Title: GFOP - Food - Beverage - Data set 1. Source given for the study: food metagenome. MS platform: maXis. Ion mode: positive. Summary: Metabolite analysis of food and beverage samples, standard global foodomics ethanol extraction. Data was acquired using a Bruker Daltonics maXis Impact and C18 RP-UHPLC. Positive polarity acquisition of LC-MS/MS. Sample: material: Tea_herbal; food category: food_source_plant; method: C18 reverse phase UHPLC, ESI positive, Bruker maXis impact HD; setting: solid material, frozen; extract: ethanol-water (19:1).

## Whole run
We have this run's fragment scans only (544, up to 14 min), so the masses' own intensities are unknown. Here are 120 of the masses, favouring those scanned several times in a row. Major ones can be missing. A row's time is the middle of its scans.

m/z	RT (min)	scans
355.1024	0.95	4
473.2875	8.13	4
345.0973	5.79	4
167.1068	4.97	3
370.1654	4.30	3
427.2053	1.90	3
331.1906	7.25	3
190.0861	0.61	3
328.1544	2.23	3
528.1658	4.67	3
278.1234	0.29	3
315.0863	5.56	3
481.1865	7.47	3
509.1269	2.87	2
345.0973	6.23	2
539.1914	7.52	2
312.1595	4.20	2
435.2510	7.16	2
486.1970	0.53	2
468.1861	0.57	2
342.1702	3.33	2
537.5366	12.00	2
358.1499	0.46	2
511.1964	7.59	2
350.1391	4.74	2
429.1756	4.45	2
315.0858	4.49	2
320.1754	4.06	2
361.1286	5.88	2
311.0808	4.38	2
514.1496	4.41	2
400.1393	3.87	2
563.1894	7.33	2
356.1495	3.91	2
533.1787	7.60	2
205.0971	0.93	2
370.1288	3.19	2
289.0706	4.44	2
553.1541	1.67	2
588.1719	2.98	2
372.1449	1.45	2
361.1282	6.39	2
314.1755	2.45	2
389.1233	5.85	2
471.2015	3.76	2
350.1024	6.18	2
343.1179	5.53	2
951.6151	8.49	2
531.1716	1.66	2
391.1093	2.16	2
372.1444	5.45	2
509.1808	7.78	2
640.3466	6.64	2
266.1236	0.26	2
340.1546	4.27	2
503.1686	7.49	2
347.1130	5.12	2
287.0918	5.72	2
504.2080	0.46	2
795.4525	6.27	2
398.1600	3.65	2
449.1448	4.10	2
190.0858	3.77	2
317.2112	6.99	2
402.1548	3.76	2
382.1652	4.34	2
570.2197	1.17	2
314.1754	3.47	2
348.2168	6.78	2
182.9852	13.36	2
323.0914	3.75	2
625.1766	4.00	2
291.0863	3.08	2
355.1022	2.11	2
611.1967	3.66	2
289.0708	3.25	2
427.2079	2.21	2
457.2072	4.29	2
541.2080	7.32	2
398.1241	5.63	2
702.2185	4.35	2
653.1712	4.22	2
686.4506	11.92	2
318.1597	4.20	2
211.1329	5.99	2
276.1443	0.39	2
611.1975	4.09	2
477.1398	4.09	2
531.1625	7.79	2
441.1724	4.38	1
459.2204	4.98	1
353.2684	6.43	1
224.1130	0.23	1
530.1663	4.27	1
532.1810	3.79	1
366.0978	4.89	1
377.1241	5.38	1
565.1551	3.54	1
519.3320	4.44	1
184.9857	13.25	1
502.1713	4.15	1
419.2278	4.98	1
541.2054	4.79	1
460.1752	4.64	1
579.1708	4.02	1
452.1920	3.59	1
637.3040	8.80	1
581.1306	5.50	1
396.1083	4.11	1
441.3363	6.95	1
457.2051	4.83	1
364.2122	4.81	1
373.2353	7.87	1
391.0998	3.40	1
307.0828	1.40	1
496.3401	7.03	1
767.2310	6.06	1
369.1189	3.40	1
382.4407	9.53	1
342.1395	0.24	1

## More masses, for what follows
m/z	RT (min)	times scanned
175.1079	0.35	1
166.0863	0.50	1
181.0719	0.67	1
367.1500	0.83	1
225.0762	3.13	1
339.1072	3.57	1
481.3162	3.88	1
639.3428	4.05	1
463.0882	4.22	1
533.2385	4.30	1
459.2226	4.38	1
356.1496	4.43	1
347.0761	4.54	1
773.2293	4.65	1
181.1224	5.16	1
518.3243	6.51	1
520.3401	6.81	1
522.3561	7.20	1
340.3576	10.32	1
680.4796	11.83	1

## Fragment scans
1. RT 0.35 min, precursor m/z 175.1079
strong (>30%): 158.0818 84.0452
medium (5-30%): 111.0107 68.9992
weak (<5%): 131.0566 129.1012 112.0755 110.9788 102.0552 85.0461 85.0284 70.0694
[M+H]+ of C7H14N2O3, probably Theanine, CCNC(=O)CCC(N)C(=O)O.
Peaks: 158.0818: C7H12NO3+; 102.0552: C4H8NO2+; 84.0452: C4H6NO+
Possible structures for C7H14N2O3 [M+H]+ (probability): Theanine, CCNC(=O)CCC(N)C(=O)O 0.85; none of these 0.15

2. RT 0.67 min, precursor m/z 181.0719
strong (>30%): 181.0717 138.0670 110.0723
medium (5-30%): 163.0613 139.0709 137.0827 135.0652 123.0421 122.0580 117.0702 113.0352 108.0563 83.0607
Theobromine, C7H8N4O2, [M+H]+, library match (level 2). SMILES Cn1cnc2c1c(=O)[nH]c(=O)n2C.
Peaks: 181.0717: C7H9N4O2+ precursor; 163.0613: C7H7N4O+; 138.0670: C6H8N3O+; 137.0827: C6H9N4+; 122.0580: C5H6N4+•; 113.0352: C4H5N2O2+; 110.0723: C5H8N3+; 108.0563: C5H6N3+; 83.0607: C4H7N2+

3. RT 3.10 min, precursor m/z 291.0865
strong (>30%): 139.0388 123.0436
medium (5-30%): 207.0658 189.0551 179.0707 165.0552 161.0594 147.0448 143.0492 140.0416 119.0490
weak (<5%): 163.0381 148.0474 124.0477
C15H14O6, seen as [M+H]+. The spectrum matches epicatechin, Oc1cc(O)c2c(c1)OC(c1ccc(O)c(O)c1)C(O)C2 (MSI level 2). The isomer 3`,4,4`,5,7-Pentahydroxyflavan (Oc1cc(O)c2c(c1)OC(c1ccc(O)c(O)c1)CC2O) fits about as well.
Peaks: 207.0658: C11H11O4+; 189.0551: C11H9O3+; 179.0707: C10H11O3+; 165.0552: C9H9O3+; 161.0594: C10H9O2+; 147.0448: C9H7O2+; 143.0492: C10H7O+; 139.0388: C7H7O3+; 123.0436: C7H7O2+; 119.0490: C8H7O+

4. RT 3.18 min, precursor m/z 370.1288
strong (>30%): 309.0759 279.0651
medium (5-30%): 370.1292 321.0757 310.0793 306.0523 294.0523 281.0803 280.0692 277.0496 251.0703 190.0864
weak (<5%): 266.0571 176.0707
[M+H]+ of C20H19NO6; a weak lead is COc1ccc2c(c1O)C(=O)OC2C1c2cc3c(cc2CCN1C)OCO3 or something close to it.
Peaks: 370.1292: C20H20NO6+ precursor; 321.0757: C19H13O5+; 309.0759: C18H13O5+; 279.0651: C17H11O4+; 277.0496: C17H9O4+; 251.0703: C16H11O3+; 190.0864: C11H12NO2+; 176.0707: C10H10NO2+
Possible structures for C20H19NO6 [M+H]+ (probability): COc1ccc2c(c1O)C(=O)OC2C1c2cc3c(cc2CCN1C)OCO3 0.40; COc1c(O)ccc2c1C(=O)OC2C1c2cc3c(cc2CCN1C)OCO3 0.04; none of these 0.56

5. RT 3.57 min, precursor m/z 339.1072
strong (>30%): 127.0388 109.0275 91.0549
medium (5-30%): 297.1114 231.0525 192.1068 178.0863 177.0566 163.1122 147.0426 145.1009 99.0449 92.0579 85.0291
[M+H]+ of C16H18O8; a weak lead is 4-P-Coumaroylquinic acid, O=C(C=Cc1ccc(O)cc1)OC1C(O)CC(O)(C(=O)O)CC1O or something close to it. A better scan would help confirm this.
Peaks: 163.1122: C11H15O+; 145.1009: C11H13+; 127.0388: C6H7O3+; 99.0449: C5H7O2+; 91.0549: C7H7+; 85.0291: C4H5O2+

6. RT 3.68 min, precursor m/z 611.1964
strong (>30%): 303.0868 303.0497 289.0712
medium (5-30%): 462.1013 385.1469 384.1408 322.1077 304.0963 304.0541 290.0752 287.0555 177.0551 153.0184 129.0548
[M+H]+ of C28H34O15: Neohesperidin, COc1ccc(C2CC(=O)c3c(O)cc(OC4OC(CO)C(O)C(O)C4OC4OC(C)C(O)C(O)C4O)cc3O2)cc1O, or an isomer much like it.
Peaks: 384.1408: C18H24O9+•; 303.0868: C16H15O6+; 303.0497: C15H11O7+; 289.0712: C15H13O6+; 287.0555: C15H11O6+; 177.0551: C10H9O3+; 153.0184: C7H5O4+; 129.0548: C6H9O3+
Possible structures for C28H34O15 [M+H]+ (probability): Neohesperidin, COc1ccc(C2CC(=O)c3c(O)cc(OC4OC(CO)C(O)C(O)C4OC4OC(C)C(O)C(O)C4O)cc3O2)cc1O 0.48; Hesperidin, COc1ccc(C2CC(=O)c3c(O)cc(OC4OC(COC5OC(C)C(O)C(O)C5O)C(O)C(O)C4O)cc3O2)cc1O 0.10; COc1cc(O)cc(C2CC(=O)c3c(O)cc(OC4OC(CO)C(O)C(O)C4OC4OC(C)C(O)C(O)C4O)cc3O2)c1 0.05; none of these 0.37

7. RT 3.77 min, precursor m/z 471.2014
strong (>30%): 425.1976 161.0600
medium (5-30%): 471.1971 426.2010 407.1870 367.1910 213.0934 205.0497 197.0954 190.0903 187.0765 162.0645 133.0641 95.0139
[M+H]+ of C26H30O8; best candidate, uncertain: Limonin, CC1(C)OC2CC(=O)OCC23C1CC(=O)C1(C)C3CCC2(C)C(c3ccoc3)OC(=O)C3OC321. A better scan would help confirm this.
Peaks: 471.1971: C26H31O8+ precursor; 425.1976: C25H29O6+; 407.1870: C25H27O5+; 367.1910: C23H27O4+; 205.0497: C11H9O4+; 187.0765: C12H11O2+; 161.0600: C10H9O2+; 133.0641: C9H9O+
Possible structures for C26H30O8 [M+H]+ (probability): Limonin, CC1(C)OC2CC(=O)OCC23C1CC(=O)C1(C)C3CCC2(C)C(c3ccoc3)OC(=O)C3OC321 0.54; CC12COC3C1C(C)(C=CC(=O)O2)C1CCC2(C)C(c4ccoc4)OC(=O)C4OC42C1(C)C3O 0.08; CC1(C)OC2CC(=O)OCC23C1CC(=O)C1(C)C3CCC2(C)C(c3ccco3)OC(=O)C3OC321 0.03; CC1(O)CC2CC(=O)OCC23C1CC(=O)C1(C)C3CCC2(C)C(c3ccoc3)OC(=O)C3OC321 0.03; none of these 0.32

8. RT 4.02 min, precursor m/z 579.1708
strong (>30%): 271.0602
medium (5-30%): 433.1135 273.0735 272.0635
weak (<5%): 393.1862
[M+H]+ of C27H30O14; a weak lead is Isorhoifolin, CC1OC(OCC2OC(Oc3cc(O)c4c(=O)cc(-c5ccc(O)cc5)oc4c3)C(O)C(O)C2O)C(O)C(O)C1O or something close to it.
Peaks: 433.1135: C21H21O10+; 271.0602: C15H11O5+

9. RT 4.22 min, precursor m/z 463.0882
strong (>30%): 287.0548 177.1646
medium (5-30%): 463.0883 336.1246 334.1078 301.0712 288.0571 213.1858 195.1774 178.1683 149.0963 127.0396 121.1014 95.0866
[M+H]+ of C21H18O12; probably Luteolin 7-glucuronide, O=C(O)C1OC(Oc2cc(O)c3c(=O)cc(-c4ccc(O)c(O)c4)oc3c2)C(O)C(O)C1O or a near isomer. Likely class: Flavonoids.
Peaks: 463.0883: C21H19O12+ precursor; 301.0712: C16H13O6+; 287.0548: C15H11O6+; 149.0963: C10H13O+; 127.0396: C6H7O3+; 121.1014: C9H13+; 95.0866: C7H11+

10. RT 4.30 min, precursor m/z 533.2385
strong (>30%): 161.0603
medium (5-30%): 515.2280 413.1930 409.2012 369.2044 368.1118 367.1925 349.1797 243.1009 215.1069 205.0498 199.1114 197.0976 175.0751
[M+H]+ of C28H36O10; a weak lead is Nomilinic acid, CC(=O)OC(CC(=O)O)C1(C)C(C(C)(C)O)CC(=O)C2(C)C1CCC1(C)C(c3ccoc3)OC(=O)C3OC312 or something close to it.
Peaks: 515.2280: C28H35O9+; 409.2012: C25H29O5+; 368.1118: C17H20O9+•; 349.1797: C23H25O3+; 215.1069: C14H15O2+; 205.0498: C11H9O4+; 199.1114: C14H15O+; 175.0751: C11H11O2+; 161.0603: C10H9O2+
Possible structures for C28H36O10 [M+H]+ (probability): Nomilinic acid, CC(=O)OC(CC(=O)O)C1(C)C(C(C)(C)O)CC(=O)C2(C)C1CCC1(C)C(c3ccoc3)OC(=O)C3OC312 0.46; CC(=O)OC(C)(C)C1C(=O)CC2(C)C(CCC3(C)C(c4ccoc4)OC(=O)C4OC432)C1(C)C(O)CC(=O)O 0.06; CC(=O)OC1CC2C(C)(C)OC(=O)CC(O)C2(C)C2C(O)CC3(C)C(c4ccoc4)OC(=O)C4OC43C12C 0.05; none of these 0.43

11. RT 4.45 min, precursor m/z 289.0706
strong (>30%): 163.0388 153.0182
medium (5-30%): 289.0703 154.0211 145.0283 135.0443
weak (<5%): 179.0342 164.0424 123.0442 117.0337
C15H12O6, seen as [M+H]+. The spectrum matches Eriodictyol, O=C1CC(c2ccc(O)c(O)c2)Oc2cc(O)cc(O)c21 (MSI level 2). Could also be O=C1c2cc(O)cc(O)c2OCC1c1ccc(O)c(O)c1.
Peaks: 289.0703: C15H13O6+ precursor; 179.0342: C9H7O4+; 163.0388: C9H7O3+; 153.0182: C7H5O4+; 145.0283: C9H5O2+; 135.0443: C8H7O2+; 123.0442: C7H7O2+; 117.0337: C8H5O+

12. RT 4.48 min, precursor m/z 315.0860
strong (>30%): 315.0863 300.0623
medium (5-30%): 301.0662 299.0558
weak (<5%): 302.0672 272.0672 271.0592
[M+H]+ of C17H14O6; probably Jaranol, COc1cc(O)c2c(=O)c(OC)c(-c3ccc(O)cc3)oc2c1 or a near isomer.
Peaks: 315.0863: C17H15O6+ precursor; 300.0623: C16H12O6+•; 299.0558: C16H11O6+
Possible structures for C17H14O6 [M+H]+ (probability): Jaranol, COc1cc(O)c2c(=O)c(OC)c(-c3ccc(O)cc3)oc2c1 0.19; 7,4'-Dihydroxy-3,6-dimethoxyflavone, COc1cc2c(=O)c(OC)c(-c3ccc(O)cc3)oc2cc1O 0.04; Ermanin, COc1ccc(-c2oc3cc(O)cc(O)c3c(=O)c2OC)cc1 0.04; COc1cc2oc(-c3ccc(O)cc3)c(OC)c(=O)c2cc1O (in silico) 0.04; none of these 0.69

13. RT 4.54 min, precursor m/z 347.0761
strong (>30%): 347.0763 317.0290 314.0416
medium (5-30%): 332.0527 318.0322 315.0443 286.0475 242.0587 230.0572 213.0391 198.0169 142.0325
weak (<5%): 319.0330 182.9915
[M+H]+ of C17H14O8: COc1c(O)c(OC)c2oc(-c3ccc(O)c(O)c3)cc(=O)c2c1O, or an isomer much like it.
Peaks: 347.0763: C17H15O8+ precursor; 332.0527: C16H12O8+•; 317.0290: C15H9O8+; 314.0416: C16H10O7+•; 242.0587: C14H10O4+•; 213.0391: C9H9O6+

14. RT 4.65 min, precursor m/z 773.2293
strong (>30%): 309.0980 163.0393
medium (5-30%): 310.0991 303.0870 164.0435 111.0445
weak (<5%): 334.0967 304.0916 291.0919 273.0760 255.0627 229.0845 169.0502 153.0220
[M+H]+ of C37H40O18; a weak lead is COc1ccc(C2CC(=O)c3c(O)cc(OC4OC(COC5OC(C)C(O)C(O)C5O)C(O)C(OC(=O)C=Cc5ccc(O)c(O)c5)C4O)cc3O2)cc1O or something close to it.
Peaks: 309.0980: C15H17O7+; 303.0870: C16H15O6+; 273.0760: C15H13O5+; 163.0393: C9H7O3+; 111.0445: C6H7O2+

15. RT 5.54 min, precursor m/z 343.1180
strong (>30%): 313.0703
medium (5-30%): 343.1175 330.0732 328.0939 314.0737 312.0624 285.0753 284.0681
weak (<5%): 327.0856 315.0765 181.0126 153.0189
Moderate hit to 6-Demethoxytangeretin, COc1c(OC)cc(OC)c2c(=O)cc(-c3ccc(OC)cc3)oc12; C19H18O6 as [M+H]+. The formula is firmer than the structure.
Peaks: 343.1175: C19H19O6+ precursor; 313.0703: C17H13O6+; 285.0753: C16H13O5+; 181.0126: C8H5O5+; 153.0189: C7H5O4+

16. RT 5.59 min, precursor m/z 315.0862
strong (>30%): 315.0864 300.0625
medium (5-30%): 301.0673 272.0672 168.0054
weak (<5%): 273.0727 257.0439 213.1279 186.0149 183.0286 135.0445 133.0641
[M+H]+ of C17H14O6: Pectolinarigenin, COc1ccc(-c2cc(=O)c3c(O)c(OC)c(O)cc3o2)cc1, or an isomer much like it. Likely class: Flavonoids.
Peaks: 315.0864: C17H15O6+ precursor; 300.0625: C16H12O6+•; 168.0054: C7H4O5+•; 133.0641: C9H9O+
Possible structures for C17H14O6 [M+H]+ (probability): Pectolinarigenin, COc1ccc(-c2cc(=O)c3c(O)c(OC)c(O)cc3o2)cc1 0.47; ladanein, COc1ccc(-c2cc(=O)c3c(O)c(O)c(OC)cc3o2)cc1 0.07; none of these 0.46

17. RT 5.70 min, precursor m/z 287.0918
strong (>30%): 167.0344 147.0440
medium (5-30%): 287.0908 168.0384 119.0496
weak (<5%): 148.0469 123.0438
[M+H]+ of Sakuranetin (C16H14O5); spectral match. COc1cc(O)c2c(c1)OC(c1ccc(O)cc1)CC2=O.
Peaks: 287.0908: C16H15O5+ precursor; 167.0344: C8H7O4+; 147.0440: C9H7O2+; 123.0438: C7H7O2+; 119.0496: C8H7O+

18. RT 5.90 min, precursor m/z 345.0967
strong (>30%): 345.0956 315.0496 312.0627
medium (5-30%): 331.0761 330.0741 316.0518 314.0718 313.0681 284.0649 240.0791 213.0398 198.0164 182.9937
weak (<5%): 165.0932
[M+H]+ of C18H16O7. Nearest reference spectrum Nevadensin, c1(OC)ccc(-c2cc(=O)c3c(O)c(OC)c(O)c(OC)c3o2)cc1; the fit is partial, so an isomer is as likely.
Peaks: 345.0956: C18H17O7+ precursor; 330.0741: C17H14O7+•; 315.0496: C16H11O7+; 312.0627: C17H12O6+•; 213.0398: C9H9O6+

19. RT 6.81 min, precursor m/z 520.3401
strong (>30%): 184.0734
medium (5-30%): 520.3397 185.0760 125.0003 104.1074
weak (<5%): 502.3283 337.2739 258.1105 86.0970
[M+H]+ of LPC 18:2, C26H50NO7P (rule-based lipid annotation).
Peaks: 520.3397: C26H51NO7P+ precursor; 184.0734: C5H15NO4P+; 125.0003: C2H6O4P+; 104.1074: C5H14NO+

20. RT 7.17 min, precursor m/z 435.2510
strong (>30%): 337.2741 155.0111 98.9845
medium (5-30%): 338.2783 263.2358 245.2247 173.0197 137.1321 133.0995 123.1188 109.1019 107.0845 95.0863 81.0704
A weak lead: LPA 18:2, C21H39O7P, [M+H]+.
Peaks: 337.2741: C21H37O3+; 155.0111: C3H8O5P+; 137.1321: C10H17+; 109.1019: C8H13+; 98.9845: H4O4P+; 95.0863: C7H11+; 81.0704: C6H9+

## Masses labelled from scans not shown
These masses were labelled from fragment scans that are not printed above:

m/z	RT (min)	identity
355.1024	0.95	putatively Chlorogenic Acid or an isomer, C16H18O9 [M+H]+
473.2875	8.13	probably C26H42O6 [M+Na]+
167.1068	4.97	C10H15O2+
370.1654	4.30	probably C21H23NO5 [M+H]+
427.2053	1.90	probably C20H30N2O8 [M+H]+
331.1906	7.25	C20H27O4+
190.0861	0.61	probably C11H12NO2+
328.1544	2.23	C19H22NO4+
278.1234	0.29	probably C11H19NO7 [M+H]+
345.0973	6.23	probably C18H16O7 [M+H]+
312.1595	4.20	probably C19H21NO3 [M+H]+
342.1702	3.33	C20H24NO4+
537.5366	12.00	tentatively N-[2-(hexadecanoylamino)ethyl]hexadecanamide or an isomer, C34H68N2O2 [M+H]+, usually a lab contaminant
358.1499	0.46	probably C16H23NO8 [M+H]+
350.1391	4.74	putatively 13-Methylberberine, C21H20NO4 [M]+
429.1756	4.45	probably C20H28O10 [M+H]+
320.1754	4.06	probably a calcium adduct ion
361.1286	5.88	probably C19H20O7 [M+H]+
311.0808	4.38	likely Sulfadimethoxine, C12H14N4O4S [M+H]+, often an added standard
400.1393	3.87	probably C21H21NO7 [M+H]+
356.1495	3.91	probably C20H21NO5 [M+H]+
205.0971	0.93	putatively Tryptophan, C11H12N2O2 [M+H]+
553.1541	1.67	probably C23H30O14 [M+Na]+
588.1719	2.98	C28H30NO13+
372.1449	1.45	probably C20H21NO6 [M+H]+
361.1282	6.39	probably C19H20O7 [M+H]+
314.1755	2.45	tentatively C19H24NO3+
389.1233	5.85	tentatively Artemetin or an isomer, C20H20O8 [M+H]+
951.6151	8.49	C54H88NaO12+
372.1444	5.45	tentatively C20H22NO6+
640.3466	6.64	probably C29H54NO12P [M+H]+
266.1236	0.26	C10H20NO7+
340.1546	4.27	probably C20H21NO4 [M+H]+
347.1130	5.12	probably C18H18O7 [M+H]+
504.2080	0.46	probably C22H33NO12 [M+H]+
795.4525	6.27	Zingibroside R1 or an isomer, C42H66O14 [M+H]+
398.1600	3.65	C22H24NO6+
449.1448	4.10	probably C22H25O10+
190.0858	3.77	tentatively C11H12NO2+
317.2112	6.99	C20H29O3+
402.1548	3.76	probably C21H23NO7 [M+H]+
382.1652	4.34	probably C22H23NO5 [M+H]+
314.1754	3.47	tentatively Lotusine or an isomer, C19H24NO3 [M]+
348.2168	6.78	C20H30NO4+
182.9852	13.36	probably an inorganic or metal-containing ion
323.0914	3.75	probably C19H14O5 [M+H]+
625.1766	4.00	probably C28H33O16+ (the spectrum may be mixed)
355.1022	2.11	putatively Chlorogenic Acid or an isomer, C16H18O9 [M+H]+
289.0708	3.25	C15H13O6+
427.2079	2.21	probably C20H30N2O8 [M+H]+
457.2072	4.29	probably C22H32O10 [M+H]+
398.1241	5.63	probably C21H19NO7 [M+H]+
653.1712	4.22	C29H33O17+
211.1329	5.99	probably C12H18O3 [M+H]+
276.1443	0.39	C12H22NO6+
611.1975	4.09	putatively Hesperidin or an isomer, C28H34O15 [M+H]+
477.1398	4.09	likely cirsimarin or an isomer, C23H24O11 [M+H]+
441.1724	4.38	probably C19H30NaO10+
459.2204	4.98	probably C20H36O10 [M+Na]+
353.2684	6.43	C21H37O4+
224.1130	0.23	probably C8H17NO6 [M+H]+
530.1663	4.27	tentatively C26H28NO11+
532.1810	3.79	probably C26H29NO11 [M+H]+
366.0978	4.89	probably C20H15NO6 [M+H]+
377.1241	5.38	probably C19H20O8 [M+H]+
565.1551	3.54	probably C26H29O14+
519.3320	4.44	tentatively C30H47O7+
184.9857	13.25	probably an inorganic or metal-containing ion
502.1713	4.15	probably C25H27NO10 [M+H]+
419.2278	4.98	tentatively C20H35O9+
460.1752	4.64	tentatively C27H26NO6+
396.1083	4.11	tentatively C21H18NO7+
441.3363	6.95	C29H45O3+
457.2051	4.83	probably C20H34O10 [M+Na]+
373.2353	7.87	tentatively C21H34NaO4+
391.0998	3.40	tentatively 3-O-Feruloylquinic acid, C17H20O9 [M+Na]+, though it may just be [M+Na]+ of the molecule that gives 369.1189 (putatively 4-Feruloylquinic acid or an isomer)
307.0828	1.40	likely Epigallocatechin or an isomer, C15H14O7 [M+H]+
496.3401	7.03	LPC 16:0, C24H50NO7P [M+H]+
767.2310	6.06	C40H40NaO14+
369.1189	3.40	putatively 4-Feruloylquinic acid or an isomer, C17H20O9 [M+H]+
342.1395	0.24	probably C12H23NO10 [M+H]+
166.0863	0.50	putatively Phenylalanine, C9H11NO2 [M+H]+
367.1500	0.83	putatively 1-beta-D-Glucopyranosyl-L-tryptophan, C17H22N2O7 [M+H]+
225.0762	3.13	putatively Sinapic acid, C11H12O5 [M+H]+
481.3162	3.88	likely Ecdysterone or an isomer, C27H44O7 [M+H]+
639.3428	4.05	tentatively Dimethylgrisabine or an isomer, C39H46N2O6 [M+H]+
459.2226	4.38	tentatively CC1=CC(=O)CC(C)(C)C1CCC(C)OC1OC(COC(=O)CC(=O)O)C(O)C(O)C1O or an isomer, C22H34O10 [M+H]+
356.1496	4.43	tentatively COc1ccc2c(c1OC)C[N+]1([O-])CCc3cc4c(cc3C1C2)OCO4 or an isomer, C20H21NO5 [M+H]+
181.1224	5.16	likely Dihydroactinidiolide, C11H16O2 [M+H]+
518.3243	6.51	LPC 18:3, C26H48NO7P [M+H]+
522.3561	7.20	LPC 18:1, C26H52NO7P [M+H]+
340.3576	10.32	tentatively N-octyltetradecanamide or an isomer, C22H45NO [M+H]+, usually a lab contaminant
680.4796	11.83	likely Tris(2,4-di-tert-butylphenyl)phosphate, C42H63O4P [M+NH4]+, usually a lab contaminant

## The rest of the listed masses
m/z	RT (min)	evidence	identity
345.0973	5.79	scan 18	tentatively Nevadensin or an isomer, C18H16O7 [M+H]+
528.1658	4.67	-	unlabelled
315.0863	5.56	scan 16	Pectolinarigenin or an isomer, C17H14O6 [M+H]+
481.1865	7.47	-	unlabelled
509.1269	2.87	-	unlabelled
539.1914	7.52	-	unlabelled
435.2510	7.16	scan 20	tentatively LPA 18:2, C21H39O7P [M+H]+
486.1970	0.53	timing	probably [M+H-H2O]+ of the molecule that gives 504.2080 (C22H33NO12)
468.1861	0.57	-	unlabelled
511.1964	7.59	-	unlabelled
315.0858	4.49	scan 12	likely Jaranol or an isomer, C17H14O6 [M+H]+
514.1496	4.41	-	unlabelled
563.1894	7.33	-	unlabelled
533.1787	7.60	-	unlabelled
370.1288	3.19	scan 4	tentatively COc1ccc2c(c1O)C(=O)OC2C1c2cc3c(cc2CCN1C)OCO3 or an isomer, C20H19NO6 [M+H]+
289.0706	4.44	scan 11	putatively Eriodictyol or an isomer, C15H12O6 [M+H]+
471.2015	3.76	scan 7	tentatively Limonin, C26H30O8 [M+H]+
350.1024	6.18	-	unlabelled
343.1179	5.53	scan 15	tentatively 6-Demethoxytangeretin or an isomer, C19H18O6 [M+H]+
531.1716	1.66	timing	probably [M+H]+ of the molecule that gives 553.1541 (C23H30O14)
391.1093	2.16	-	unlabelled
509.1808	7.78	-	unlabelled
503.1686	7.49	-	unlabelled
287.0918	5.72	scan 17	putatively Sakuranetin, C16H14O5 [M+H]+
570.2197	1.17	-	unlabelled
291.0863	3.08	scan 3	putatively epicatechin or an isomer, C15H14O6 [M+H]+
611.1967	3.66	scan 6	Neohesperidin or an isomer, C28H34O15 [M+H]+
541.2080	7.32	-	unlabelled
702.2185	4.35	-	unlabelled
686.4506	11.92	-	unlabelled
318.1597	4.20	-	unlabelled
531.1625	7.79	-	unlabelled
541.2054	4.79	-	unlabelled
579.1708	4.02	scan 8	tentatively Isorhoifolin or an isomer, C27H30O14 [M+H]+
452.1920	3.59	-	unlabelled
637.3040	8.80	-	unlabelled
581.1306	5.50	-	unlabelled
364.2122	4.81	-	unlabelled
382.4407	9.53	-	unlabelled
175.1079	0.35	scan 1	likely Theanine, C7H14N2O3 [M+H]+
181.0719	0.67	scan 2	putatively Theobromine, C7H8N4O2 [M+H]+
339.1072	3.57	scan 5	tentatively 4-P-Coumaroylquinic acid or an isomer, C16H18O8 [M+H]+
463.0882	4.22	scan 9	likely Luteolin 7-glucuronide or an isomer, C21H18O12 [M+H]+
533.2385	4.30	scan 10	tentatively Nomilinic acid or an isomer, C28H36O10 [M+H]+
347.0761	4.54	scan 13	COc1c(O)c(OC)c2oc(-c3ccc(O)c(O)c3)cc(=O)c2c1O or an isomer, C17H14O8 [M+H]+
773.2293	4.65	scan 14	tentatively COc1ccc(C2CC(=O)c3c(O)cc(OC4OC(COC5OC(C)C(O)C(O)C5O)C(O)C(OC(=O)C=Cc5ccc(O)c(O)c5)C4O)cc3O2)cc1O or an isomer, C37H40O18 [M+H]+
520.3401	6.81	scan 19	LPC 18:2, C26H50NO7P [M+H]+

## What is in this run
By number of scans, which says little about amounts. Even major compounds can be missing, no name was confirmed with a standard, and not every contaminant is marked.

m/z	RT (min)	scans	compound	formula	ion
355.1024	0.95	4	putatively Chlorogenic Acid or an isomer	C16H18O9	[M+H]+
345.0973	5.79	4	tentatively Nevadensin or an isomer	C18H16O7	[M+H]+
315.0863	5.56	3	Pectolinarigenin or an isomer	C17H14O6	[M+H]+
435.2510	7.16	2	tentatively LPA 18:2	C21H39O7P	[M+H]+
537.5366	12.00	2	tentatively N-[2-(hexadecanoylamino)ethyl]hexadecanamide or an isomer, usually a lab contaminant	C34H68N2O2	[M+H]+
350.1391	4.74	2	putatively 13-Methylberberine	C21H20NO4	[M]+
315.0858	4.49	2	likely Jaranol or an isomer	C17H14O6	[M+H]+
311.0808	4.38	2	likely Sulfadimethoxine, often an added standard	C12H14N4O4S	[M+H]+
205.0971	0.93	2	putatively Tryptophan	C11H12N2O2	[M+H]+
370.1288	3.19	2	tentatively COc1ccc2c(c1O)C(=O)OC2C1c2cc3c(cc2CCN1C)OCO3 or an isomer	C20H19NO6	[M+H]+
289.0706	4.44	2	putatively Eriodictyol or an isomer	C15H12O6	[M+H]+
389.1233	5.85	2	tentatively Artemetin or an isomer	C20H20O8	[M+H]+
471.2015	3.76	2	tentatively Limonin	C26H30O8	[M+H]+
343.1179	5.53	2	tentatively 6-Demethoxytangeretin or an isomer	C19H18O6	[M+H]+
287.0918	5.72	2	putatively Sakuranetin	C16H14O5	[M+H]+
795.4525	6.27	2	Zingibroside R1 or an isomer	C42H66O14	[M+H]+
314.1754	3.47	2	tentatively Lotusine or an isomer	C19H24NO3	[M]+
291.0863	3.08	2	putatively epicatechin or an isomer	C15H14O6	[M+H]+
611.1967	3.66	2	Neohesperidin or an isomer	C28H34O15	[M+H]+
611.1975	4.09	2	putatively Hesperidin or an isomer	C28H34O15	[M+H]+
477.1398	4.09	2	likely cirsimarin or an isomer	C23H24O11	[M+H]+
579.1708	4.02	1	tentatively Isorhoifolin or an isomer	C27H30O14	[M+H]+
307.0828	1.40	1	likely Epigallocatechin or an isomer	C15H14O7	[M+H]+
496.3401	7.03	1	LPC 16:0	C24H50NO7P	[M+H]+
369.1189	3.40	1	putatively 4-Feruloylquinic acid or an isomer	C17H20O9	[M+H]+
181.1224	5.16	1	likely Dihydroactinidiolide	C11H16O2	[M+H]+
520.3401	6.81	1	LPC 18:2	C26H50NO7P	[M+H]+
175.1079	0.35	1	likely Theanine	C7H14N2O3	[M+H]+
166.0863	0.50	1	putatively Phenylalanine	C9H11NO2	[M+H]+
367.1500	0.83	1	putatively 1-beta-D-Glucopyranosyl-L-tryptophan	C17H22N2O7	[M+H]+
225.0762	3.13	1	putatively Sinapic acid	C11H12O5	[M+H]+
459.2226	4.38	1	tentatively CC1=CC(=O)CC(C)(C)C1CCC(C)OC1OC(COC(=O)CC(=O)O)C(O)C(O)C1O or an isomer	C22H34O10	[M+H]+
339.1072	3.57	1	tentatively 4-P-Coumaroylquinic acid or an isomer	C16H18O8	[M+H]+
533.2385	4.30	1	tentatively Nomilinic acid or an isomer	C28H36O10	[M+H]+
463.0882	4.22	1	likely Luteolin 7-glucuronide or an isomer	C21H18O12	[M+H]+
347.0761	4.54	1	COc1c(O)c(OC)c2oc(-c3ccc(O)c(O)c3)cc(=O)c2c1O or an isomer	C17H14O8	[M+H]+
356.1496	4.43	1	tentatively COc1ccc2c(c1OC)C[N+]1([O-])CCc3cc4c(cc3C1C2)OCO4 or an isomer	C20H21NO5	[M+H]+
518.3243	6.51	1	LPC 18:3	C26H48NO7P	[M+H]+
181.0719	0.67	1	putatively Theobromine	C7H8N4O2	[M+H]+
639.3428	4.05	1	tentatively Dimethylgrisabine or an isomer	C39H46N2O6	[M+H]+
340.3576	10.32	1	tentatively N-octyltetradecanamide or an isomer, usually a lab contaminant	C22H45NO	[M+H]+
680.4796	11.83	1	likely Tris(2,4-di-tert-butylphenyl)phosphate, usually a lab contaminant	C42H63O4P	[M+NH4]+
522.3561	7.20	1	LPC 18:1	C26H52NO7P	[M+H]+
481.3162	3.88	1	likely Ecdysterone or an isomer	C27H44O7	[M+H]+
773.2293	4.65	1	tentatively COc1ccc(C2CC(=O)c3c(O)cc(OC4OC(COC5OC(C)C(O)C(O)C5O)C(O)C(OC(=O)C=Cc5ccc(O)c(O)c5)C4O)cc3O2)cc1O or an isomer	C37H40O18	[M+H]+